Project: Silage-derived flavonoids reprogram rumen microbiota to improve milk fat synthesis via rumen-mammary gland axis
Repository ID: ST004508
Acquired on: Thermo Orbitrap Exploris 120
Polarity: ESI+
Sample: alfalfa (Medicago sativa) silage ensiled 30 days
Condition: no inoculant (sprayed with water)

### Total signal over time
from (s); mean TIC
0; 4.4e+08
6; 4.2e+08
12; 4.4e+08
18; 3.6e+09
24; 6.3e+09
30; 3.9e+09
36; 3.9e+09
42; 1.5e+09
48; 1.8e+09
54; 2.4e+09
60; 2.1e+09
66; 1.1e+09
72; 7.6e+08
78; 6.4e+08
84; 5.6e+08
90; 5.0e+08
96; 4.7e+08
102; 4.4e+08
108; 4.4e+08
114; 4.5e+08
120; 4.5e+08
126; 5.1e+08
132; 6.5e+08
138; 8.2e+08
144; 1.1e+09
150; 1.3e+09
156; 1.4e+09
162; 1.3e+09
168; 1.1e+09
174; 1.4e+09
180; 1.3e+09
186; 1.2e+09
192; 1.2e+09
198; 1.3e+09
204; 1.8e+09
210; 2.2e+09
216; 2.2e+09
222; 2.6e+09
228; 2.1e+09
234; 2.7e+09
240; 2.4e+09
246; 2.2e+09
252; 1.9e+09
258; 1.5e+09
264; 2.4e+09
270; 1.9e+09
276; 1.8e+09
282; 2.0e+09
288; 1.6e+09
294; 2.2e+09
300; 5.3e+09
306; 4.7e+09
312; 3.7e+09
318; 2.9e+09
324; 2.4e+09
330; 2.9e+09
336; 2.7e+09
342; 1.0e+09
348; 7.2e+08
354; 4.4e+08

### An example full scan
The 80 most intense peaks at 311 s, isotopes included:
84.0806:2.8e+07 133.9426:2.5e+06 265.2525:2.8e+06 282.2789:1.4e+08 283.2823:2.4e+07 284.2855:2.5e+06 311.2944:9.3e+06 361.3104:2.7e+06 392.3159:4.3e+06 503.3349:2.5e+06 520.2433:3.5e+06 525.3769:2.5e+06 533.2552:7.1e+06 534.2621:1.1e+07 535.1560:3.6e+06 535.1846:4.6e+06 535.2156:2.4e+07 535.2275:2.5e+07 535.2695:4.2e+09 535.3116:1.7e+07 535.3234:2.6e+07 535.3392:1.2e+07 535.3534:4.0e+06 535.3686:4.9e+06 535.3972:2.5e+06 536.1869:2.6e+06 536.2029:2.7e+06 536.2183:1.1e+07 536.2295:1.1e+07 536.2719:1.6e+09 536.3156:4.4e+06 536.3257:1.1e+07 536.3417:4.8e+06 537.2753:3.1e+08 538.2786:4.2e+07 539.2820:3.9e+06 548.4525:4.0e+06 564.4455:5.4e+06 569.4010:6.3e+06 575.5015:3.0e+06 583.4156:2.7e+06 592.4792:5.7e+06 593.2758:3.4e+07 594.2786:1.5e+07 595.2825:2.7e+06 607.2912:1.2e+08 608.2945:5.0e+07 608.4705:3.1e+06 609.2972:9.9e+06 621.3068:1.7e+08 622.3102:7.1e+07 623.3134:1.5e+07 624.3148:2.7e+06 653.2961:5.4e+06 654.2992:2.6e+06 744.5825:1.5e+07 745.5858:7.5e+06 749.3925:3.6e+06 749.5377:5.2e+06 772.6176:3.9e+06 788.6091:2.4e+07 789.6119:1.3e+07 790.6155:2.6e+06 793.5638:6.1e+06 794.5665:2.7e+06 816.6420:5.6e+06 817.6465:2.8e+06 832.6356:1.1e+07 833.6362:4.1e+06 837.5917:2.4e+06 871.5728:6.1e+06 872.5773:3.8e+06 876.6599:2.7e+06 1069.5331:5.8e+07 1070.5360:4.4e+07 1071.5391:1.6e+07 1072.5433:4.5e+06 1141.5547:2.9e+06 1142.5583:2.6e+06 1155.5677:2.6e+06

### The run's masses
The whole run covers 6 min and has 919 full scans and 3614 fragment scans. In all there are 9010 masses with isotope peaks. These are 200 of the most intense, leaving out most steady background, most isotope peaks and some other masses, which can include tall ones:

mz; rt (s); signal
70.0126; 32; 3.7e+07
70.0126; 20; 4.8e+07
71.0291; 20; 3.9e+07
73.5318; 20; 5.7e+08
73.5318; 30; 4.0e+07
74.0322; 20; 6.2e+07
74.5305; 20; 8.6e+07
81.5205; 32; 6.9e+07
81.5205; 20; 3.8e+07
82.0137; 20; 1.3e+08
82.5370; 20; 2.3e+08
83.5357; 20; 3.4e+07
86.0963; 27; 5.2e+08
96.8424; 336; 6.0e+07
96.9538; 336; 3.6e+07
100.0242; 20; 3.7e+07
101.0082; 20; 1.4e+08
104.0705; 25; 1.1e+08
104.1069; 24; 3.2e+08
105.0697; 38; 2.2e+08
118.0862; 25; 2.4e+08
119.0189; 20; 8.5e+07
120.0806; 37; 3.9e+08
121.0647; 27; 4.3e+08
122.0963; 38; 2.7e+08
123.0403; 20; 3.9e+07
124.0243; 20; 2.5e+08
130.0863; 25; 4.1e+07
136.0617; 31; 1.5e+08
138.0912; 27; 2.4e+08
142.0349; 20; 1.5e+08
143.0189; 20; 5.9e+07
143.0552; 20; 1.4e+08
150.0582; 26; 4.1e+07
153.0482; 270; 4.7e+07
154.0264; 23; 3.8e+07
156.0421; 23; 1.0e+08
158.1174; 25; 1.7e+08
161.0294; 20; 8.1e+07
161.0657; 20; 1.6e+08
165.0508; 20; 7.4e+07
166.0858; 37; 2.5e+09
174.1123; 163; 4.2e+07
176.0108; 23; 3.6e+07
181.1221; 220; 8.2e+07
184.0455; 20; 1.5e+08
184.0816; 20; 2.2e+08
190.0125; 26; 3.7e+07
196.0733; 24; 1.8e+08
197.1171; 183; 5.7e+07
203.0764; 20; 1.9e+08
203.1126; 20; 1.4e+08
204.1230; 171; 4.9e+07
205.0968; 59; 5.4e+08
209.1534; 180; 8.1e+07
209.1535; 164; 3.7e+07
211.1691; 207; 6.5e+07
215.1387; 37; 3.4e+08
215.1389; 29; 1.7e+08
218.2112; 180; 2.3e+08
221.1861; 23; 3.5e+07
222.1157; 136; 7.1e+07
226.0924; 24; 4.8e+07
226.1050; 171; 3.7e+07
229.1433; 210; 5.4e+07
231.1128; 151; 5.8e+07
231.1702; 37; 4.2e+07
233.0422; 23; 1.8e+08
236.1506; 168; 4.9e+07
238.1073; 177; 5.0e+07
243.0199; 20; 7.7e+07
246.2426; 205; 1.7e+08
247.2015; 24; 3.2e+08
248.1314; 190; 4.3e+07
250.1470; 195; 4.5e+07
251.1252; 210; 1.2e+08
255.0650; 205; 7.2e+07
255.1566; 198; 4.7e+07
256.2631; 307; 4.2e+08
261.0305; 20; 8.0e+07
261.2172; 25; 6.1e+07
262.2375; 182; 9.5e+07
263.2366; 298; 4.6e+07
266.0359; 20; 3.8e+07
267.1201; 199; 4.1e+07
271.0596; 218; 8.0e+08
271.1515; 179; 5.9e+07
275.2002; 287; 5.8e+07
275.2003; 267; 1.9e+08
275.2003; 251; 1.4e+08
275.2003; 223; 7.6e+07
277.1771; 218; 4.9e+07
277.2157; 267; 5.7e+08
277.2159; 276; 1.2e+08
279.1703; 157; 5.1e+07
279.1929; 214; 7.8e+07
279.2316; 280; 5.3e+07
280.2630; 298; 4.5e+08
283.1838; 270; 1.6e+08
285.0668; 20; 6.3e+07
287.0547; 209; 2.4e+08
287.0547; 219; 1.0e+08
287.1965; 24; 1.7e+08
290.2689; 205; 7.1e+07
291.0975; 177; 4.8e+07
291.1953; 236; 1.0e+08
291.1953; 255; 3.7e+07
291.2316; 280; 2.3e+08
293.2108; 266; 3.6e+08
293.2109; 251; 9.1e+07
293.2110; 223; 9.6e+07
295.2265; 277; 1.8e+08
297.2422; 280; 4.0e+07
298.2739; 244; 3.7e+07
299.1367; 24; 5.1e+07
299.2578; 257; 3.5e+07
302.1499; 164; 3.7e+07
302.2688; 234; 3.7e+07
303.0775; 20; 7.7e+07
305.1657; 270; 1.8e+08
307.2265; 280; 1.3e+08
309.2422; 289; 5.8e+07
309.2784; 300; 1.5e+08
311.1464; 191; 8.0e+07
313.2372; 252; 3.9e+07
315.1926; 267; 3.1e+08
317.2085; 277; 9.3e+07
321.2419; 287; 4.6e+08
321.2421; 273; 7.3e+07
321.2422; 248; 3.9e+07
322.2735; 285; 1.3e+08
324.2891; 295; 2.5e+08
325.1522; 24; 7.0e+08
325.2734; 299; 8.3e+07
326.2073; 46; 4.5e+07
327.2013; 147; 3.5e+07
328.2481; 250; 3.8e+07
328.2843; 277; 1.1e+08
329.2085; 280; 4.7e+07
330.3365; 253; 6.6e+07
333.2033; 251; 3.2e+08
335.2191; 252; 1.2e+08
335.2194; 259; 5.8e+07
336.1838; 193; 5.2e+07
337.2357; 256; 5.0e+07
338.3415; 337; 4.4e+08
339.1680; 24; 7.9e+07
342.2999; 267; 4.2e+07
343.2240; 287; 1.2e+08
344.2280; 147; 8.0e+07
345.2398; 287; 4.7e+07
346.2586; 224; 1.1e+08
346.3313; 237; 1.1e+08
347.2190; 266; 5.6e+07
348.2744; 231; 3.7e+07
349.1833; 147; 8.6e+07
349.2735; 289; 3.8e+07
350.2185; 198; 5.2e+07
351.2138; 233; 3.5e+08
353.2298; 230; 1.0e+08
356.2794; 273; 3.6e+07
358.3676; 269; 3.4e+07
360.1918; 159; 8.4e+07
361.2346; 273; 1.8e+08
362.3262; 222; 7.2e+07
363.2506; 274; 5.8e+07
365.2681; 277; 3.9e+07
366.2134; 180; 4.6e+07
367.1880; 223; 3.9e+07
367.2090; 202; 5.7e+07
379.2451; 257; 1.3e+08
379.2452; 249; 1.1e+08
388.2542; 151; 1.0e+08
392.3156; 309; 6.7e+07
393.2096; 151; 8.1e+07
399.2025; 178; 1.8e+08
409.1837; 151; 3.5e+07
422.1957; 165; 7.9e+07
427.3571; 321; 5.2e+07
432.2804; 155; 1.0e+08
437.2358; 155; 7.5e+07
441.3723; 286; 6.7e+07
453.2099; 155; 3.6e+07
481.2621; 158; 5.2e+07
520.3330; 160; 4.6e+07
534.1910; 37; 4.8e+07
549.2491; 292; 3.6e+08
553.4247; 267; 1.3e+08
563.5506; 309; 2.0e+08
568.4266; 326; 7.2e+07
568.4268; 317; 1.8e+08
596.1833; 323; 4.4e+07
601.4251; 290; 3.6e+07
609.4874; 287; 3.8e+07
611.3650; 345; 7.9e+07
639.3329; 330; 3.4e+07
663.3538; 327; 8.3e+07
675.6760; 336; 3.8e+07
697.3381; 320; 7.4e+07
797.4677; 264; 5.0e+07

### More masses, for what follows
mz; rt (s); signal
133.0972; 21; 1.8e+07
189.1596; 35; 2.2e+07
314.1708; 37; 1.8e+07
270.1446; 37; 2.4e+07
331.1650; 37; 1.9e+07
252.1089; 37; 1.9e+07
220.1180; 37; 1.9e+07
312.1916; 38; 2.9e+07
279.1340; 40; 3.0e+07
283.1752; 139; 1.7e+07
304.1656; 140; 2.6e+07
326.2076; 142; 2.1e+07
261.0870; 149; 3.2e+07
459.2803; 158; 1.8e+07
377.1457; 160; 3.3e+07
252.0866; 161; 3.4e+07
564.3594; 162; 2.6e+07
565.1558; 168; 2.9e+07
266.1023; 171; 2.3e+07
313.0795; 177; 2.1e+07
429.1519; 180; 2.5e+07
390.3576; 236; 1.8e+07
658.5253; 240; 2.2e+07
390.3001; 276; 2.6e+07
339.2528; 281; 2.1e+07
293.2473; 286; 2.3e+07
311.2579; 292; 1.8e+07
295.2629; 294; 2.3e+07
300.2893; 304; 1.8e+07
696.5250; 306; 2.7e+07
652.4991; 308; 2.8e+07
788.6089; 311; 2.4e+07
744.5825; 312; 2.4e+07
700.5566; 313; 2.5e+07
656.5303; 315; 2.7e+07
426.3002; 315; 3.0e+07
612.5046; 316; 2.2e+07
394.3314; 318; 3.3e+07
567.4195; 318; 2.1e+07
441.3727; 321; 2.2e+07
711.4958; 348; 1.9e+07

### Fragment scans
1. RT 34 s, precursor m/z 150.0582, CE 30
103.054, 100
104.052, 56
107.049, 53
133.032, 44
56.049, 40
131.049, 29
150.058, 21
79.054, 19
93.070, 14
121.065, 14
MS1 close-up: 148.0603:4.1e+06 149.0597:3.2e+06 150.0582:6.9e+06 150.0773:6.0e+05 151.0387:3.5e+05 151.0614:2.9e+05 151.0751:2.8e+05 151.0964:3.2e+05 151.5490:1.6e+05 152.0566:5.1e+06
[M+H]+ of C5H11NO2S, probably Methionine, CSCCC(N)C(=O)O.

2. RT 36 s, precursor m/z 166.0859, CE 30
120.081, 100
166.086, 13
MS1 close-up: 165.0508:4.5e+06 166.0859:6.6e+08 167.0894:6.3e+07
C9H11NO2, seen as [M+H]+. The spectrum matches Phenylalanine, NC(Cc1ccccc1)C(=O)O (MSI level 2).
Peaks: 120.081 C8H10N+ loss of CH2O2; 166.086 precursor

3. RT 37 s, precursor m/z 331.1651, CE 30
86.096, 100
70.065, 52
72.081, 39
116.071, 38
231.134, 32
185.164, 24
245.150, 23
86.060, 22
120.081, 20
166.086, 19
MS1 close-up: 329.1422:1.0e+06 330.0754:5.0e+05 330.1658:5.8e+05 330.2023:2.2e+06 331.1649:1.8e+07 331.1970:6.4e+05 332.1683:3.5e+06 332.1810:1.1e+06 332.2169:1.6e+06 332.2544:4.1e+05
Comes out with scan 2, and the two masses fit one molecule, C9H11NO2, as [M+H]+ there and [2M+H]+ here. [2M+H]+ of C9H11NO2, probably Phenylalanine, NC(Cc1ccccc1)C(=O)O. This ion alone may not settle the call.
Peaks: 70.065 C4H8N+; 72.081 C4H10N+; 86.060 C4H8NO+; 86.096 C5H12N+; 116.071 C5H10NO2+; 120.081 C8H10N+ phenylalanine immonium; 166.086 C9H12NO2+; 231.134 C10H19N2O4+

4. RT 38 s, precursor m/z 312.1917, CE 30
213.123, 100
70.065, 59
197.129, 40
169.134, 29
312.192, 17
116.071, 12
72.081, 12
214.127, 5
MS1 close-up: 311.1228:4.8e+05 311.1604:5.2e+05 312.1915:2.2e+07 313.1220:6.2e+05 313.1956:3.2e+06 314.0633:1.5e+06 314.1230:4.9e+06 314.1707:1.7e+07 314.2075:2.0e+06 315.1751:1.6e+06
Val-pro-pro, C15H25N3O4, [M+H]+, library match (level 2). SMILES CC(C)C(N)C(=O)N1CCCC1C(=O)N1CCCC1C(=O)O Stereochemistry is not determined.
Peaks: 70.065 C4H8N+ pyrrolinium (proline/pyrrolidine immonium); 72.081 C4H10N+ valine immonium; 116.071 C5H10NO2+; 169.134 C9H17N2O+; 197.129 C10H17N2O2+; 213.123 C10H17N2O3+ loss of C5H9NO; 312.192 precursor

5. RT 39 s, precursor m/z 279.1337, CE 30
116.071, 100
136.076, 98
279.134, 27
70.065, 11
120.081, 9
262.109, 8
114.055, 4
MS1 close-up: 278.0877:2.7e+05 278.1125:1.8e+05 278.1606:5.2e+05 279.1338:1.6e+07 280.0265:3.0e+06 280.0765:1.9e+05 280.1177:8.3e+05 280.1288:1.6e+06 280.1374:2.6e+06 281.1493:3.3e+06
Neutral formula C14H18N2O4 ([M+H]+); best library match tyrosyl-proline, SMILES NC(Cc1ccc(O)cc1)C(=O)N1CCCC1C(=O)O.
Peaks: 70.065 C4H8N+ pyrrolinium (proline/pyrrolidine immonium); 114.055 C5H8NO2+; 116.071 C5H10NO2+; 120.081 C8H10N+ phenylalanine immonium; 136.076 C8H10NO+ tyrosine immonium; 279.134 precursor

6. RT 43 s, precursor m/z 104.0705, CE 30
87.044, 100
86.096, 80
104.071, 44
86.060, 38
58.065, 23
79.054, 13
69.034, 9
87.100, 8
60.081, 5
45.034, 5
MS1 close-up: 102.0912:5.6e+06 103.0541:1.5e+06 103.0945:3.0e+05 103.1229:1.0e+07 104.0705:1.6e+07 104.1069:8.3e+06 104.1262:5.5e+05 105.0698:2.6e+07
[M+H]+ of C4H9NO2, probably gamma-Aminobutyric acid, NCCCC(=O)O. Class: Carboxylic acids and derivatives.
Structure candidates for C4H9NO2 [M+H]+, most likely first: gamma-Aminobutyric acid, NCCCC(=O)O (83%); something else (17%)
Peaks: 45.034 C2H5O+ loss of C2H5NO; 58.065 C3H8N+ loss of CH2O2; 60.081 C3H10N+ loss of CO2; 69.034 C4H5O+ loss of H2O + NH3; 86.060 C4H8NO+ loss of H2O; 87.044 C4H7O2+ loss of NH3; 104.071 precursor

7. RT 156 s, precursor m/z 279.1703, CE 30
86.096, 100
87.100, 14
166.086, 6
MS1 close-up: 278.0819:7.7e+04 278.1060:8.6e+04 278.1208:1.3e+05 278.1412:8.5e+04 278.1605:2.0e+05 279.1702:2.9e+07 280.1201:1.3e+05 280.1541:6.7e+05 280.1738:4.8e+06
Putatively H-Leu-Phe-OH (C15H22N2O3, [M+H]+): CC(C)CC(N)C(=O)NC(Cc1ccccc1)C(=O)O Regioisomers cannot be ruled out by MS2.
Peaks: 86.096 C5H12N+; 166.086 C9H12NO2+

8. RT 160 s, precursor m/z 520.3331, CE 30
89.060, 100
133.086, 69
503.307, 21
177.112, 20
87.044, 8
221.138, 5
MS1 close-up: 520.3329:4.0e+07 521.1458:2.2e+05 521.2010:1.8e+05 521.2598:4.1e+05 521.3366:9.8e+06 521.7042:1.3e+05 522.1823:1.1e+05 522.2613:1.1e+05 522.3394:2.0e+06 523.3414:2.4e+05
Putatively undecaethylene glycol (C22H46O12, [M+NH4]+): C(COCCOCCOCCOCCO)OCCOCCOCCOCCOCCOCCO.
Peaks: 87.044 C4H7O2+; 89.060 C4H9O2+; 133.086 C6H13O3+; 177.112 C8H17O4+; 221.138 C10H21O5+; 503.307 C22H47O12+ loss of NH3

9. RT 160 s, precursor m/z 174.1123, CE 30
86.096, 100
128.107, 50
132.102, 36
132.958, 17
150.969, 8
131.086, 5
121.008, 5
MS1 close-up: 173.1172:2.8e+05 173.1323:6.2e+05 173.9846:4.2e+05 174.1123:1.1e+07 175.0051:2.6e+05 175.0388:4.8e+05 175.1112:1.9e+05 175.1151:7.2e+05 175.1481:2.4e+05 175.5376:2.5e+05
[M+H]+ of N-acetyl-l-leucine (C8H15NO3); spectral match. CC(=O)NC(CC(C)C)C(=O)O Alternative with the same formula: N-Acetyl-D-allo-isoleucine (CCC(C)C(NC(C)=O)C(=O)O).
Peaks: 86.096 C5H12N+ loss of C3H4O3; 128.107 C7H14NO+ loss of CH2O2; 132.102 C6H14NO2+ loss of C2H2O

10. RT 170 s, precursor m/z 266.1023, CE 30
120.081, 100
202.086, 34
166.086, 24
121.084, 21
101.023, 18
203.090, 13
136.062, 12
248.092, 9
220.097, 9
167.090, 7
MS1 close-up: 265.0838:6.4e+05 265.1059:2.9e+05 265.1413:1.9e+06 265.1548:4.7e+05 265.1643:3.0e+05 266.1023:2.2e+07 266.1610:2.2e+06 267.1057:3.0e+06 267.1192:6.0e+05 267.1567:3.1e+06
[M+H]+ of C13H15NO5, probably N-succinyl-phenylalanine, O=C(O)CCC(=O)NC(Cc1ccccc1)C(=O)O.
Structure candidates for C13H15NO5 [M+H]+, most likely first: N-succinyl-phenylalanine, O=C(O)CCC(=O)NC(Cc1ccccc1)C(=O)O (73%); something else (27%)
Peaks: 101.023 C4H5O3+; 120.081 C8H10N+ phenylalanine immonium; 166.086 C9H12NO2+; 202.086 C12H12NO2+ loss of CH2O2 + H2O; 220.097 C12H14NO3+ loss of CH2O2; 248.092 C13H14NO4+ loss of H2O

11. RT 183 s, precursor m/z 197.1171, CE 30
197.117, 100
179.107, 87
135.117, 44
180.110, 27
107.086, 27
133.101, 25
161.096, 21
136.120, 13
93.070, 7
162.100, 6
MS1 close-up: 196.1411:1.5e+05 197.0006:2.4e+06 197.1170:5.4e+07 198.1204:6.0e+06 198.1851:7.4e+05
C11H16O3, seen as [M+H]+. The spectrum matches Loliolide, CC1(C)CC(O)CC2(C)OC(=O)C=C12 (MSI level 2). Isomers are not excluded.
Peaks: 93.070 C7H9+; 107.086 C8H11+ loss of C3H6O3; 133.101 C10H13+ loss of CH2O2 + H2O; 135.117 C10H15+ loss of CH2O3; 161.096 C11H13O+ loss of 2 H2O; 179.107 C11H15O2+ loss of H2O; 197.117 precursor

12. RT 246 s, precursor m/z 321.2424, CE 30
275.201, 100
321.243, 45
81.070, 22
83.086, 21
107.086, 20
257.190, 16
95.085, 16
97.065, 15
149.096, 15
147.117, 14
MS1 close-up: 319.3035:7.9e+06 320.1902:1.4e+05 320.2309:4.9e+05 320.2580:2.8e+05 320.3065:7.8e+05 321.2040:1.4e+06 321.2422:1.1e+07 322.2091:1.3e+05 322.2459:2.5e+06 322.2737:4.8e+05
Tentatively the lipid FA 18:4;O ethyl ester (C20H32O3, [M+H]+).
Peaks: 81.070 C6H9+; 83.086 C6H11+; 95.085 C7H11+; 97.065 C6H9O+; 107.086 C8H11+; 147.117 C11H15+; 149.096 C10H13O+; 257.190 C18H25O+; 275.201 C18H27O2+ loss of C2H6O; 321.243 precursor

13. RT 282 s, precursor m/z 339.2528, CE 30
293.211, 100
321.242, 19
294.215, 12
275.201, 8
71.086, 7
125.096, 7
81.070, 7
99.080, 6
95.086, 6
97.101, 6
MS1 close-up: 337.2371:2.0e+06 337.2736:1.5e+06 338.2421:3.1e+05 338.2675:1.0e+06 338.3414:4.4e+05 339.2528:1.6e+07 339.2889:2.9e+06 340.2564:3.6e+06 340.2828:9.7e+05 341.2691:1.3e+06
Tentatively the lipid FA 18:3;O2 ethyl ester (C20H34O4, [M+H]+).
Peaks: 71.086 C5H11+; 81.070 C6H9+; 95.086 C7H11+; 97.101 C7H13+; 99.080 C6H11O+; 125.096 C8H13O+; 275.201 C18H27O2+; 293.211 C18H29O3+ loss of C2H6O; 321.242 C20H33O3+ loss of H2O

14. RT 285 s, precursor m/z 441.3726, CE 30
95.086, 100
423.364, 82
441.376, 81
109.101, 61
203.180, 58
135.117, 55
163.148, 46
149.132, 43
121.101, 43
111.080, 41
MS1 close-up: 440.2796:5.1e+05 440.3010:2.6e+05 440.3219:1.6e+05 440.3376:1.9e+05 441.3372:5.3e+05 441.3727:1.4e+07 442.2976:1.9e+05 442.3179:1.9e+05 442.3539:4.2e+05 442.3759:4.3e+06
C30H48O2, seen as [M+H]+. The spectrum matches Soyaspongenol C, C1(C)(C)C=CC2(C)CCC3(C)C(=CCC4C5(C)CCC(O)C(C)(CO)C5CCC43C)C2C1 (MSI level 2).
Peaks: 95.086 C7H11+; 109.101 C8H13+; 111.080 C7H11O+; 121.101 C9H13+; 135.117 C10H15+; 149.132 C11H17+; 163.148 C12H19+; 203.180 C15H23+; 423.364 C30H47O+ loss of H2O; 441.376 precursor

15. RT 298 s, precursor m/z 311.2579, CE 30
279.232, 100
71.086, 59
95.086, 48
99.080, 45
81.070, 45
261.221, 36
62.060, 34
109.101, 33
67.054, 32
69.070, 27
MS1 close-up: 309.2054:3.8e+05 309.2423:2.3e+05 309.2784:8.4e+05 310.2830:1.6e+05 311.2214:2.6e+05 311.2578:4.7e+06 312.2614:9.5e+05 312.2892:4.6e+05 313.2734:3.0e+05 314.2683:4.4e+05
Tentatively the lipid FA 18:2;O methyl ester (C19H34O3, [M+H]+).
Peaks: 67.054 C5H7+; 69.070 C5H9+; 71.086 C5H11+; 81.070 C6H9+; 95.086 C7H11+; 99.080 C6H11O+; 109.101 C8H13+; 261.221 C18H29O+; 279.232 C18H31O2+ loss of CH4O

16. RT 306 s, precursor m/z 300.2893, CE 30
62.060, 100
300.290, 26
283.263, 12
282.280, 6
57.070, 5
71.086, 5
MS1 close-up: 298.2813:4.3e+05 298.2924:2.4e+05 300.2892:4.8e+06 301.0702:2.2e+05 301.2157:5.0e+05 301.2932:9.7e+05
Level 2: Palmitoylethanolamide | C18H37NO2 | [M+H]+ | CCCCCCCCCCCCCCCC(=O)NCCO Chain isomers are possible.
Peaks: 57.070 C4H9+; 62.060 C2H8NO+; 71.086 C5H11+; 282.280 C18H36NO+ loss of H2O; 283.263 C18H35O2+ loss of NH3; 300.290 precursor

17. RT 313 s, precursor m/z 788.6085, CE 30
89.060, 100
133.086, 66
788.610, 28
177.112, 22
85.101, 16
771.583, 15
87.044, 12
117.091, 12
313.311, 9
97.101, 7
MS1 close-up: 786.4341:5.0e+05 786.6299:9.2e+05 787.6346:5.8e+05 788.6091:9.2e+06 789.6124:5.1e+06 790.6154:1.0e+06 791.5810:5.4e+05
[M+NH4]+ of C40H82O13; a weak lead is CCCCCCCCCCCCCCCCOCCOCCOCCOCCOCCOCCOCCOCCOCCOCCOCCOCCO or something close to it. Class: Organooxygen compounds.
Structure candidates for C40H82O13 [M+NH4]+, most likely first: CCCCCCCCCCCCCCCCOCCOCCOCCOCCOCCOCCOCCOCCOCCOCCOCCOCCO (38%); CCCCCCCCC(CCCCCC)COCCOCCOCCOCCOCCOCCOCCOCCOCCOCCOCCOCCO (5%); CCCCCCCCCCCCC(CC)COCCOCCOCCOCCOCCOCCOCCOCCOCCOCCOCCOCCO (4%); something else (53%)
Peaks: 85.101 C6H13+; 87.044 C4H7O2+; 89.060 C4H9O2+; 97.101 C7H13+; 117.091 C6H13O2+; 133.086 C6H13O3+; 177.112 C8H17O4+; 313.311 C20H41O2+; 771.583 C40H83O13+ loss of NH3; 788.610 precursor

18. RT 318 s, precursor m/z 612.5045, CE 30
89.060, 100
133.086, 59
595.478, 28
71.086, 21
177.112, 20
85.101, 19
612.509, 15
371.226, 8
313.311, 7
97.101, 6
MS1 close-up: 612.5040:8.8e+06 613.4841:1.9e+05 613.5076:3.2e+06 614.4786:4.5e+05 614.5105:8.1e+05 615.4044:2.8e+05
[M+NH4]+ of C32H66O9; a weak lead is CCCCCCCCCCCCCCCCOCCOCCOCCOCCOCCOCCOCCOCCO or something close to it.
Peaks: 71.086 C5H11+; 85.101 C6H13+; 97.101 C7H13+; 313.311 C20H41O2+; 371.226 C16H35O9+; 595.478 C32H67O9+ loss of NH3; 612.509 precursor

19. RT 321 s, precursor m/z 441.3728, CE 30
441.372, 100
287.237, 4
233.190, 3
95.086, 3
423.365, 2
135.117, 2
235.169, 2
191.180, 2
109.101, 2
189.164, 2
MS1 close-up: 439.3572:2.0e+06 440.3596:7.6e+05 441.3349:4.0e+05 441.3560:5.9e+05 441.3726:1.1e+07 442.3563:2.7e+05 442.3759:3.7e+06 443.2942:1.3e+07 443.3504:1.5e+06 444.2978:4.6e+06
Neutral formula C30H48O2 ([M+H]+); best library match 11-oxo-alpha-amyrin, SMILES CC1CCC2(C)CCC3(C)C(=CC(=O)C4C5(C)CCC(O)C(C)(C)C5CCC43C)C2C1C. A positional isomer or stereoisomer could give the same spectrum.
Peaks: 95.086 C7H11+; 109.101 C8H13+; 135.117 C10H15+; 189.164 C14H21+; 191.180 C14H23+; 233.190 C16H25O+; 235.169 C15H23O2+; 287.237 C20H31O+; 441.372 precursor

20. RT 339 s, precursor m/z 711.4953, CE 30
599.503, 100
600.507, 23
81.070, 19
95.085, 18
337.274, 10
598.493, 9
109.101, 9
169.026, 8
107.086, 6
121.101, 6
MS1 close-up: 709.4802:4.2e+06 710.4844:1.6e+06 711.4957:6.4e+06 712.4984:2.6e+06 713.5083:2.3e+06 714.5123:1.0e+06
[M+H]+ of C40H71O8P; a weak lead is CCCCCC=CCC=CCCCCCCCC(=O)OCC(COP(=O)(O)OC)OC(=O)CCCCCCCC=CCC=CCCCCC or something close to it.
Peaks: 81.070 C6H9+; 95.085 C7H11+; 107.086 C8H11+; 109.101 C8H13+; 121.101 C9H13+; 169.026 C4H10O5P+; 337.274 C21H37O3+; 599.503 C39H67O4+

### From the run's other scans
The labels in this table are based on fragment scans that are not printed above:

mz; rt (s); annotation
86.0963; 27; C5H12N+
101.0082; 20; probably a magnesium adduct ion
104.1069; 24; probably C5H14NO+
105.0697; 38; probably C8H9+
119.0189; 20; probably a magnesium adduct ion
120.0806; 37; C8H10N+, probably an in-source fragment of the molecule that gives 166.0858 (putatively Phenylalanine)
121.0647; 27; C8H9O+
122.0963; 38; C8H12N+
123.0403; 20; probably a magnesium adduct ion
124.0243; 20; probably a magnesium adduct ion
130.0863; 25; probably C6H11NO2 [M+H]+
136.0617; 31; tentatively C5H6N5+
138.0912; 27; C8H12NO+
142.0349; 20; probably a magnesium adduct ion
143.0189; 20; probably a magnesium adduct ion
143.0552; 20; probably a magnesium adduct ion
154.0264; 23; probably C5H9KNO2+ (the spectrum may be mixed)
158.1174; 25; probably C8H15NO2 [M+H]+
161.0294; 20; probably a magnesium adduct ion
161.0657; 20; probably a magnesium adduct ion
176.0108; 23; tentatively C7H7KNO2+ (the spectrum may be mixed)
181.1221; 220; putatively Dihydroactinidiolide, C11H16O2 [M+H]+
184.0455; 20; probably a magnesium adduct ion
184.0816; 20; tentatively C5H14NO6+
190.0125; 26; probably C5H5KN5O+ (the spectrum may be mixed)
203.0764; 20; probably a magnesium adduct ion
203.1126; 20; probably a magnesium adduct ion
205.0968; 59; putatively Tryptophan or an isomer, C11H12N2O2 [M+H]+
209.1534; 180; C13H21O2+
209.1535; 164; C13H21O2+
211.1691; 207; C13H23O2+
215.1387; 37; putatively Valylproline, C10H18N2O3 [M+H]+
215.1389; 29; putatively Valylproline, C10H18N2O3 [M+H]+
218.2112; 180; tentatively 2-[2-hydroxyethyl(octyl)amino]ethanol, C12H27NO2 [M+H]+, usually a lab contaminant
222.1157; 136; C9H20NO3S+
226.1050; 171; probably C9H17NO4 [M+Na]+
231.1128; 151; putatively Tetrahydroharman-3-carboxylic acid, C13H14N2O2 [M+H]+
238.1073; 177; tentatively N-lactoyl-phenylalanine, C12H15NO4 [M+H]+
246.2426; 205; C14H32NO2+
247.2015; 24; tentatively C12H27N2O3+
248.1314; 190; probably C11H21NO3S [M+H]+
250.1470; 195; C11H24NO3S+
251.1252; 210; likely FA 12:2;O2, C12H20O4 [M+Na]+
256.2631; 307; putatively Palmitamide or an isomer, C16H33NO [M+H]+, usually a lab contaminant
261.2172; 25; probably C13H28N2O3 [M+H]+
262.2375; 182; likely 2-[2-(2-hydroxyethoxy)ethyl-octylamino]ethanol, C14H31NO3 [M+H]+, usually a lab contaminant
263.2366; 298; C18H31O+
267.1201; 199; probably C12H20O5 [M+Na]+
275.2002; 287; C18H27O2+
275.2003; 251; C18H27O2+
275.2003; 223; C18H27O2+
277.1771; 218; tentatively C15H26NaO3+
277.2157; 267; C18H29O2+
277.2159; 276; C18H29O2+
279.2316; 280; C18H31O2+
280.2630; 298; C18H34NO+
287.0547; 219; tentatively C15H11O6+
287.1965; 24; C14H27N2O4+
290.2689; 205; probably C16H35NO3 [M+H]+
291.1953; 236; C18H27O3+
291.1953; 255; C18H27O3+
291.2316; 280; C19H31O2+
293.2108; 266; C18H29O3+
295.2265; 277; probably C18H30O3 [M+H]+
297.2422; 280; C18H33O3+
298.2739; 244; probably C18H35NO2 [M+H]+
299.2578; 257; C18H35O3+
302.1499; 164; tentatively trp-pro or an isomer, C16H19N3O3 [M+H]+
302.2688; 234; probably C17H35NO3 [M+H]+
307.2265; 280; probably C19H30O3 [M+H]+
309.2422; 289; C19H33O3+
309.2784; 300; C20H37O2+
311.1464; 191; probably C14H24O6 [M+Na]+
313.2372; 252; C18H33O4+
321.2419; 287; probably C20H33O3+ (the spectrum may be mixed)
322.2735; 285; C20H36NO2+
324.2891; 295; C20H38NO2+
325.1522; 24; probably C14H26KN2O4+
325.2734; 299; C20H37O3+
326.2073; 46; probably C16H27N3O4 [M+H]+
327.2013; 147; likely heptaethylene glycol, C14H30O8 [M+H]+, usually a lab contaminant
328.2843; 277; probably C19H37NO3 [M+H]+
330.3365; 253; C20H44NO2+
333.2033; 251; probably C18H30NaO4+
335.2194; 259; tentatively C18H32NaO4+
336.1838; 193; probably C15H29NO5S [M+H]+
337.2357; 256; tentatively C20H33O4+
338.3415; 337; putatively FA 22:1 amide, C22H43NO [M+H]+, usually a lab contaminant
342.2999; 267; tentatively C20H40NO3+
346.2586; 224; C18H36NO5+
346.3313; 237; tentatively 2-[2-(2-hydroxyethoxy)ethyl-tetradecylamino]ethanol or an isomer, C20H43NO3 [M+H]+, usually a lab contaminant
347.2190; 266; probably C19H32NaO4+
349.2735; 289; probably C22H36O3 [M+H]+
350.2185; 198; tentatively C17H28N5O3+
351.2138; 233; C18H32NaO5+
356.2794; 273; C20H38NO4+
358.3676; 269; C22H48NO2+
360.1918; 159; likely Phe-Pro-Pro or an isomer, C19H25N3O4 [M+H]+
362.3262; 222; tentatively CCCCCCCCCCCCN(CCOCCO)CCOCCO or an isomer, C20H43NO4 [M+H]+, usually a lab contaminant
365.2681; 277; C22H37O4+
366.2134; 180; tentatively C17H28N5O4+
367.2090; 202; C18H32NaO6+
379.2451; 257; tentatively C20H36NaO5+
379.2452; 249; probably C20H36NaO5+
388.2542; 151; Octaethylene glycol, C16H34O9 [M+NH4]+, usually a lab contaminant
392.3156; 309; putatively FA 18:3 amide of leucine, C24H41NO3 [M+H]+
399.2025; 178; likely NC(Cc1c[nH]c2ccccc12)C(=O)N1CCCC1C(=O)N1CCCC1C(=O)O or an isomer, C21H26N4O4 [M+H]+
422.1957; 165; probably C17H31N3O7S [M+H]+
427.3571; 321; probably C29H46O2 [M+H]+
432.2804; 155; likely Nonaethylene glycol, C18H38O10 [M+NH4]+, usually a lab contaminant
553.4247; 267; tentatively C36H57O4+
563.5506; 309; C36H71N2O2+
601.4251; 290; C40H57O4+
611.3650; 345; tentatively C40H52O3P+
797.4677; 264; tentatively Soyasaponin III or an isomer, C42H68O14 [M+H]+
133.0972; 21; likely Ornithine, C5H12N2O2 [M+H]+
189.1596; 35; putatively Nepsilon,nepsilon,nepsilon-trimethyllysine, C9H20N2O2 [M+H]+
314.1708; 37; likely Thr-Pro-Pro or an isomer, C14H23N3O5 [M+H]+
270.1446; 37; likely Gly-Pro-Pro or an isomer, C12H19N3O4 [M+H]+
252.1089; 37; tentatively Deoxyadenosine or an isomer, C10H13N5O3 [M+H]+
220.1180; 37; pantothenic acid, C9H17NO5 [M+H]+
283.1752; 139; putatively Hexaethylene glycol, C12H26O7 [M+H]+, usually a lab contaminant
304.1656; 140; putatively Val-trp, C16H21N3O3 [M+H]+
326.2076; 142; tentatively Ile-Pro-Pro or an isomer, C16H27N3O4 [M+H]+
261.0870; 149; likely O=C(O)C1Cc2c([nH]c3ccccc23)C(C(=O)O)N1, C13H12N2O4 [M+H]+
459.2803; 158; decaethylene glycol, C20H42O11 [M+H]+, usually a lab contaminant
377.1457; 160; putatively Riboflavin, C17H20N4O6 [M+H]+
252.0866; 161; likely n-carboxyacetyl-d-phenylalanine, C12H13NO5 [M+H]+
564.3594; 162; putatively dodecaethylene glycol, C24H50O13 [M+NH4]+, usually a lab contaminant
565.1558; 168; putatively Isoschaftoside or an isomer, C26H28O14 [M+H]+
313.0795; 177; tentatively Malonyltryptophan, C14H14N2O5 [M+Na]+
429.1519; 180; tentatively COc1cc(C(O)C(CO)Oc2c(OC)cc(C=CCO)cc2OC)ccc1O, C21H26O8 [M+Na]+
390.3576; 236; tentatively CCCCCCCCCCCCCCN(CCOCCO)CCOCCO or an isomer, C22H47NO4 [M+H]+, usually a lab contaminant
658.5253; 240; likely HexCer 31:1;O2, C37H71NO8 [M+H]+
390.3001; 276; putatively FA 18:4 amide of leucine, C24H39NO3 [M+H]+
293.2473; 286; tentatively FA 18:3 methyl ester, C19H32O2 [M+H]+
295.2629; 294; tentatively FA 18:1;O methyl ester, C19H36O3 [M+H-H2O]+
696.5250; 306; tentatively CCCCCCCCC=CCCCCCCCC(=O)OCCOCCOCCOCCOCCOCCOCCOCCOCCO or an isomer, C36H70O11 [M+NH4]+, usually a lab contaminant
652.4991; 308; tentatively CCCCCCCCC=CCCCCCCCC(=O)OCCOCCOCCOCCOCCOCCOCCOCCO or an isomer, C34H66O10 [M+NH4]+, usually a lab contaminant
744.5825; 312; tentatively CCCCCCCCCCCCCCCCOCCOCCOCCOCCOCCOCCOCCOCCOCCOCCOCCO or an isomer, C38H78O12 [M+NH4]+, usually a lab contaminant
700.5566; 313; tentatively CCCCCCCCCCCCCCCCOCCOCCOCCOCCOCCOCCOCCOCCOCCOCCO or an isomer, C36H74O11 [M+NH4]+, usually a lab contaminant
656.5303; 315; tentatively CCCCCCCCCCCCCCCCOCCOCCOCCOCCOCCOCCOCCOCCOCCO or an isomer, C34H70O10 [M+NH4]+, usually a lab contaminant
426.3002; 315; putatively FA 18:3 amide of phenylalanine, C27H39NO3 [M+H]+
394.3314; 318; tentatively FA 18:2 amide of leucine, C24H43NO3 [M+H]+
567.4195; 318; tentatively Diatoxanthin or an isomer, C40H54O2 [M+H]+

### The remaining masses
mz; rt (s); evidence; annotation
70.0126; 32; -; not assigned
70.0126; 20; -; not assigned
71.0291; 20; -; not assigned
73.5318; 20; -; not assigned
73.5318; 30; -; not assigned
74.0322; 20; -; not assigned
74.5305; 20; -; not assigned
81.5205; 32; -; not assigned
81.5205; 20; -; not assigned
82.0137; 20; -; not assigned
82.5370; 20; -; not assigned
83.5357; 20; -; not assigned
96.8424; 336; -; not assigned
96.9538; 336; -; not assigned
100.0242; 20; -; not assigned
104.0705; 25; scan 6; likely gamma-Aminobutyric acid, C4H9NO2 [M+H]+
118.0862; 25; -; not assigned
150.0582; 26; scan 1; likely Methionine, C5H11NO2S [M+H]+
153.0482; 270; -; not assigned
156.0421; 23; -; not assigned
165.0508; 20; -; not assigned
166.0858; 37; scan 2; putatively Phenylalanine, C9H11NO2 [M+H]+
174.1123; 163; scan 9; putatively N-acetyl-l-leucine or an isomer, C8H15NO3 [M+H]+
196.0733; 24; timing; probably [M+K]+ of the molecule that gives 158.1174 (C8H15NO2)
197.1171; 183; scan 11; putatively Loliolide, C11H16O3 [M+H]+
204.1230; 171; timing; probably [M+H]+ of the molecule that gives 226.1050 (C9H17NO4)
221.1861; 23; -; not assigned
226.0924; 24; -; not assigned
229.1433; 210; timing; probably [M+H]+ of the molecule that gives 251.1252 (likely FA 12:2;O2)
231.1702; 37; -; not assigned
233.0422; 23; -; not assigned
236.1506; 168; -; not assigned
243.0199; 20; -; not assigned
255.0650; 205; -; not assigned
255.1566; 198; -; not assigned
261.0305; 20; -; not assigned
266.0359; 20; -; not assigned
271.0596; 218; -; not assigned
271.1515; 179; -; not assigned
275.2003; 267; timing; probably [M+H-H2O]+ of the molecule that gives 293.2108 (C18H28O3)
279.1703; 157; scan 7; putatively H-Leu-Phe-OH or an isomer, C15H22N2O3 [M+H]+
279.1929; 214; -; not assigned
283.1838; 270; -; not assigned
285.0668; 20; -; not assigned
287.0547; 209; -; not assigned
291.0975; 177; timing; probably [M+H]+ of the molecule that gives 313.0795 (tentatively Malonyltryptophan)
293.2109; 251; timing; probably [M+H-H2O]+ of the molecule that gives 333.2033 (C18H30O4)
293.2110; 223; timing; probably [M+H-2H2O]+ of the molecule that gives 346.2586 (C18H32O5)
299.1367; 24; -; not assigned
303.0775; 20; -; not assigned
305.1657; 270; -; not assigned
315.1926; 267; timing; probably [M+Na]+ of the molecule that gives 293.2108 (C18H28O3)
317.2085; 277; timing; probably [M+Na]+ of the molecule that gives 295.2265 (C18H30O3)
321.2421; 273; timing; probably [M+H-H2O]+ of the molecule that gives 356.2794 (C20H34O4)
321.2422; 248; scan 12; tentatively FA 18:4;O ethyl ester, C20H32O3 [M+H]+
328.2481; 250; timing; probably [M+NH4]+ of the molecule that gives 333.2033 (C18H30O4)
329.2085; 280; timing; probably [M+Na]+ of the molecule that gives 307.2265 (C19H30O3)
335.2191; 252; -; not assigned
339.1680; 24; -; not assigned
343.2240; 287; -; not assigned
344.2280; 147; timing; probably [M+NH4]+ of the molecule that gives 327.2013 (likely heptaethylene glycol), usually a lab contaminant
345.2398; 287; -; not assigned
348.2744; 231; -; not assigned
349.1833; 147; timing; probably [M+Na]+ of the molecule that gives 327.2013 (likely heptaethylene glycol), usually a lab contaminant
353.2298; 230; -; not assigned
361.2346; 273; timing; probably [M+Na]+ of the molecule that gives 356.2794 (C20H34O4)
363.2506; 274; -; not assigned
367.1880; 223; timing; probably [M+K]+ of the molecule that gives 346.2586 (C18H32O5)
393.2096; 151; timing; probably [M+Na]+ of the molecule that gives 388.2542 (Octaethylene glycol), usually a lab contaminant
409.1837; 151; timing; probably [M+K]+ of the molecule that gives 388.2542 (Octaethylene glycol), usually a lab contaminant
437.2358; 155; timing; probably [M+Na]+ of the molecule that gives 432.2804 (likely Nonaethylene glycol), usually a lab contaminant
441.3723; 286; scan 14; putatively Soyaspongenol C, C30H48O2 [M+H]+
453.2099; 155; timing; probably [M+K]+ of the molecule that gives 432.2804 (likely Nonaethylene glycol), usually a lab contaminant
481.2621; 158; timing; probably [M+Na]+ of the molecule that gives 459.2803 (decaethylene glycol), usually a lab contaminant
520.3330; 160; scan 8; putatively undecaethylene glycol, C22H46O12 [M+NH4]+, usually a lab contaminant
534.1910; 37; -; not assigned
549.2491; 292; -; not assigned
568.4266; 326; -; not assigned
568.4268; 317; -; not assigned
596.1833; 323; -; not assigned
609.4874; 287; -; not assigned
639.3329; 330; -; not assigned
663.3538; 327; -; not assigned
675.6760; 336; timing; probably [2M+H]+ of the molecule that gives 338.3415 (putatively FA 22:1 amide), usually a lab contaminant
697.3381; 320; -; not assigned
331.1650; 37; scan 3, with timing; probably [2M+H]+ of the molecule that gives 166.0858 (putatively Phenylalanine)
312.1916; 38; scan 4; putatively Val-pro-pro, C15H25N3O4 [M+H]+
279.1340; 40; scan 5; putatively tyrosyl-proline, C14H18N2O4 [M+H]+
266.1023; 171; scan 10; likely N-succinyl-phenylalanine, C13H15NO5 [M+H]+
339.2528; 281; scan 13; tentatively FA 18:3;O2 ethyl ester, C20H34O4 [M+H]+
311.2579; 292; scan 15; tentatively FA 18:2;O methyl ester, C19H34O3 [M+H]+
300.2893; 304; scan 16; putatively Palmitoylethanolamide or an isomer, C18H37NO2 [M+H]+
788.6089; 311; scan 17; tentatively CCCCCCCCCCCCCCCCOCCOCCOCCOCCOCCOCCOCCOCCOCCOCCOCCOCCO or an isomer, C40H82O13 [M+NH4]+, usually a lab contaminant
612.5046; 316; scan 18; tentatively CCCCCCCCCCCCCCCCOCCOCCOCCOCCOCCOCCOCCOCCO or an isomer, C32H66O9 [M+NH4]+, usually a lab contaminant
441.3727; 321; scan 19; putatively 11-oxo-alpha-amyrin, C30H48O2 [M+H]+
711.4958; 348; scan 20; tentatively CCCCCC=CCC=CCCCCCCCC(=O)OCC(COP(=O)(O)OC)OC(=O)CCCCCCCC=CCC=CCCCCC or an isomer, C40H71O8P [M+H]+

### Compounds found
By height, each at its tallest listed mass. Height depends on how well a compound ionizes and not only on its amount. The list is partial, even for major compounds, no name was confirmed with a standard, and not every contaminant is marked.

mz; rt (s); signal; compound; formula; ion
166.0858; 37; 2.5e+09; putatively Phenylalanine; C9H11NO2; [M+H]+
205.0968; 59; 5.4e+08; putatively Tryptophan or an isomer; C11H12N2O2; [M+H]+
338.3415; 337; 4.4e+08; putatively FA 22:1 amide, usually a lab contaminant; C22H43NO; [M+H]+
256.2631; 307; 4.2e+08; putatively Palmitamide or an isomer, usually a lab contaminant; C16H33NO; [M+H]+
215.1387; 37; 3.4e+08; putatively Valylproline; C10H18N2O3; [M+H]+
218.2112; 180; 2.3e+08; tentatively 2-[2-hydroxyethyl(octyl)amino]ethanol, usually a lab contaminant; C12H27NO2; [M+H]+
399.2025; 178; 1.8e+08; likely NC(Cc1c[nH]c2ccccc12)C(=O)N1CCCC1C(=O)N1CCCC1C(=O)O or an isomer; C21H26N4O4; [M+H]+
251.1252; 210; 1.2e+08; likely FA 12:2;O2; C12H20O4; [M+Na]+
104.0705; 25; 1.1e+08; likely gamma-Aminobutyric acid; C4H9NO2; [M+H]+
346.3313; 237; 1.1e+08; tentatively 2-[2-(2-hydroxyethoxy)ethyl-tetradecylamino]ethanol or an isomer, usually a lab contaminant; C20H43NO3; [M+H]+
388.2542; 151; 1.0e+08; Octaethylene glycol, usually a lab contaminant; C16H34O9; [M+NH4]+
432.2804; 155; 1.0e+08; likely Nonaethylene glycol, usually a lab contaminant; C18H38O10; [M+NH4]+
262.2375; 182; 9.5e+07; likely 2-[2-(2-hydroxyethoxy)ethyl-octylamino]ethanol, usually a lab contaminant; C14H31NO3; [M+H]+
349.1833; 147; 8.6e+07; likely heptaethylene glycol, usually a lab contaminant; C14H30O8; probably [M+Na]+
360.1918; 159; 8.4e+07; likely Phe-Pro-Pro or an isomer; C19H25N3O4; [M+H]+
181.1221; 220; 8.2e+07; putatively Dihydroactinidiolide; C11H16O2; [M+H]+
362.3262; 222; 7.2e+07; tentatively CCCCCCCCCCCCN(CCOCCO)CCOCCO or an isomer, usually a lab contaminant; C20H43NO4; [M+H]+
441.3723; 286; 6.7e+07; putatively Soyaspongenol C; C30H48O2; [M+H]+
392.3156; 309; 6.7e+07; putatively FA 18:3 amide of leucine; C24H41NO3; [M+H]+
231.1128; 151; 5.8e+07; putatively Tetrahydroharman-3-carboxylic acid; C13H14N2O2; [M+H]+
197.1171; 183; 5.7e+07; putatively Loliolide; C11H16O3; [M+H]+
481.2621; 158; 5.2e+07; decaethylene glycol, usually a lab contaminant; C20H42O11; probably [M+Na]+
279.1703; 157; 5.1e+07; putatively H-Leu-Phe-OH or an isomer; C15H22N2O3; [M+H]+
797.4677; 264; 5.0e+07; tentatively Soyasaponin III or an isomer; C42H68O14; [M+H]+
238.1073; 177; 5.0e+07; tentatively N-lactoyl-phenylalanine; C12H15NO4; [M+H]+
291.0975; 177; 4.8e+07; tentatively Malonyltryptophan; C14H14N2O5; probably [M+H]+
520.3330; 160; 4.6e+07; putatively undecaethylene glycol, usually a lab contaminant; C22H46O12; [M+NH4]+
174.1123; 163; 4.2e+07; putatively N-acetyl-l-leucine or an isomer; C8H15NO3; [M+H]+
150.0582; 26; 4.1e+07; likely Methionine; C5H11NO2S; [M+H]+
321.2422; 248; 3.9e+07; tentatively FA 18:4;O ethyl ester; C20H32O3; [M+H]+
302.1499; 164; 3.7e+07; tentatively trp-pro or an isomer; C16H19N3O3; [M+H]+
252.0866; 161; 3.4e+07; likely n-carboxyacetyl-d-phenylalanine; C12H13NO5; [M+H]+
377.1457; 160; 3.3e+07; putatively Riboflavin; C17H20N4O6; [M+H]+
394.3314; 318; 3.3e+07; tentatively FA 18:2 amide of leucine; C24H43NO3; [M+H]+
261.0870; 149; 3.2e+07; likely O=C(O)C1Cc2c([nH]c3ccccc23)C(C(=O)O)N1; C13H12N2O4; [M+H]+
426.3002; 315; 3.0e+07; putatively FA 18:3 amide of phenylalanine; C27H39NO3; [M+H]+
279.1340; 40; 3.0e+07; putatively tyrosyl-proline; C14H18N2O4; [M+H]+
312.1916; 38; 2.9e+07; putatively Val-pro-pro; C15H25N3O4; [M+H]+
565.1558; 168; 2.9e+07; putatively Isoschaftoside or an isomer; C26H28O14; [M+H]+
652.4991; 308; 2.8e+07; tentatively CCCCCCCCC=CCCCCCCCC(=O)OCCOCCOCCOCCOCCOCCOCCOCCO or an isomer, usually a lab contaminant; C34H66O10; [M+NH4]+
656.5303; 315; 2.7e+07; tentatively CCCCCCCCCCCCCCCCOCCOCCOCCOCCOCCOCCOCCOCCOCCO or an isomer, usually a lab contaminant; C34H70O10; [M+NH4]+
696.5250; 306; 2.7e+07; tentatively CCCCCCCCC=CCCCCCCCC(=O)OCCOCCOCCOCCOCCOCCOCCOCCOCCO or an isomer, usually a lab contaminant; C36H70O11; [M+NH4]+
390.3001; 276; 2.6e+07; putatively FA 18:4 amide of leucine; C24H39NO3; [M+H]+
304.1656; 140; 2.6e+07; putatively Val-trp; C16H21N3O3; [M+H]+
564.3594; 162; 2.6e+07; putatively dodecaethylene glycol, usually a lab contaminant; C24H50O13; [M+NH4]+
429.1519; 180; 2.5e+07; tentatively COc1cc(C(O)C(CO)Oc2c(OC)cc(C=CCO)cc2OC)ccc1O; C21H26O8; [M+Na]+
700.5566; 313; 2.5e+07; tentatively CCCCCCCCCCCCCCCCOCCOCCOCCOCCOCCOCCOCCOCCOCCOCCO or an isomer, usually a lab contaminant; C36H74O11; [M+NH4]+
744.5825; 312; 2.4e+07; tentatively CCCCCCCCCCCCCCCCOCCOCCOCCOCCOCCOCCOCCOCCOCCOCCOCCO or an isomer, usually a lab contaminant; C38H78O12; [M+NH4]+
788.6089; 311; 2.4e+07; tentatively CCCCCCCCCCCCCCCCOCCOCCOCCOCCOCCOCCOCCOCCOCCOCCOCCOCCO or an isomer, usually a lab contaminant; C40H82O13; [M+NH4]+
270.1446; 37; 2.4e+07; likely Gly-Pro-Pro or an isomer; C12H19N3O4; [M+H]+
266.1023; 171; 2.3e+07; likely N-succinyl-phenylalanine; C13H15NO5; [M+H]+
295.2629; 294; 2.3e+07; tentatively FA 18:1;O methyl ester; C19H36O3; [M+H-H2O]+
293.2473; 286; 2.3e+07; tentatively FA 18:3 methyl ester; C19H32O2; [M+H]+
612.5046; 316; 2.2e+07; tentatively CCCCCCCCCCCCCCCCOCCOCCOCCOCCOCCOCCOCCOCCO or an isomer, usually a lab contaminant; C32H66O9; [M+NH4]+
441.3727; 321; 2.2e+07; putatively 11-oxo-alpha-amyrin; C30H48O2; [M+H]+
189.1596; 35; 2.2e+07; putatively Nepsilon,nepsilon,nepsilon-trimethyllysine; C9H20N2O2; [M+H]+
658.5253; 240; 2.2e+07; likely HexCer 31:1;O2; C37H71NO8; [M+H]+
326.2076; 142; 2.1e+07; tentatively Ile-Pro-Pro or an isomer; C16H27N3O4; [M+H]+
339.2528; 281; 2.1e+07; tentatively FA 18:3;O2 ethyl ester; C20H34O4; [M+H]+
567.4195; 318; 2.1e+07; tentatively Diatoxanthin or an isomer; C40H54O2; [M+H]+
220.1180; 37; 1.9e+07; pantothenic acid; C9H17NO5; [M+H]+
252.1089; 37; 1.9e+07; tentatively Deoxyadenosine or an isomer; C10H13N5O3; [M+H]+
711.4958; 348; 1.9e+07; tentatively CCCCCC=CCC=CCCCCCCCC(=O)OCC(COP(=O)(O)OC)OC(=O)CCCCCCCC=CCC=CCCCCC or an isomer; C40H71O8P; [M+H]+
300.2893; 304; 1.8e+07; putatively Palmitoylethanolamide or an isomer; C18H37NO2; [M+H]+
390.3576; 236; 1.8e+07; tentatively CCCCCCCCCCCCCCN(CCOCCO)CCOCCO or an isomer, usually a lab contaminant; C22H47NO4; [M+H]+
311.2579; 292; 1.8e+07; tentatively FA 18:2;O methyl ester; C19H34O3; [M+H]+
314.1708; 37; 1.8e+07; likely Thr-Pro-Pro or an isomer; C14H23N3O5; [M+H]+
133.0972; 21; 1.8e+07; likely Ornithine; C5H12N2O2; [M+H]+
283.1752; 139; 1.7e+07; putatively Hexaethylene glycol, usually a lab contaminant; C12H26O7; [M+H]+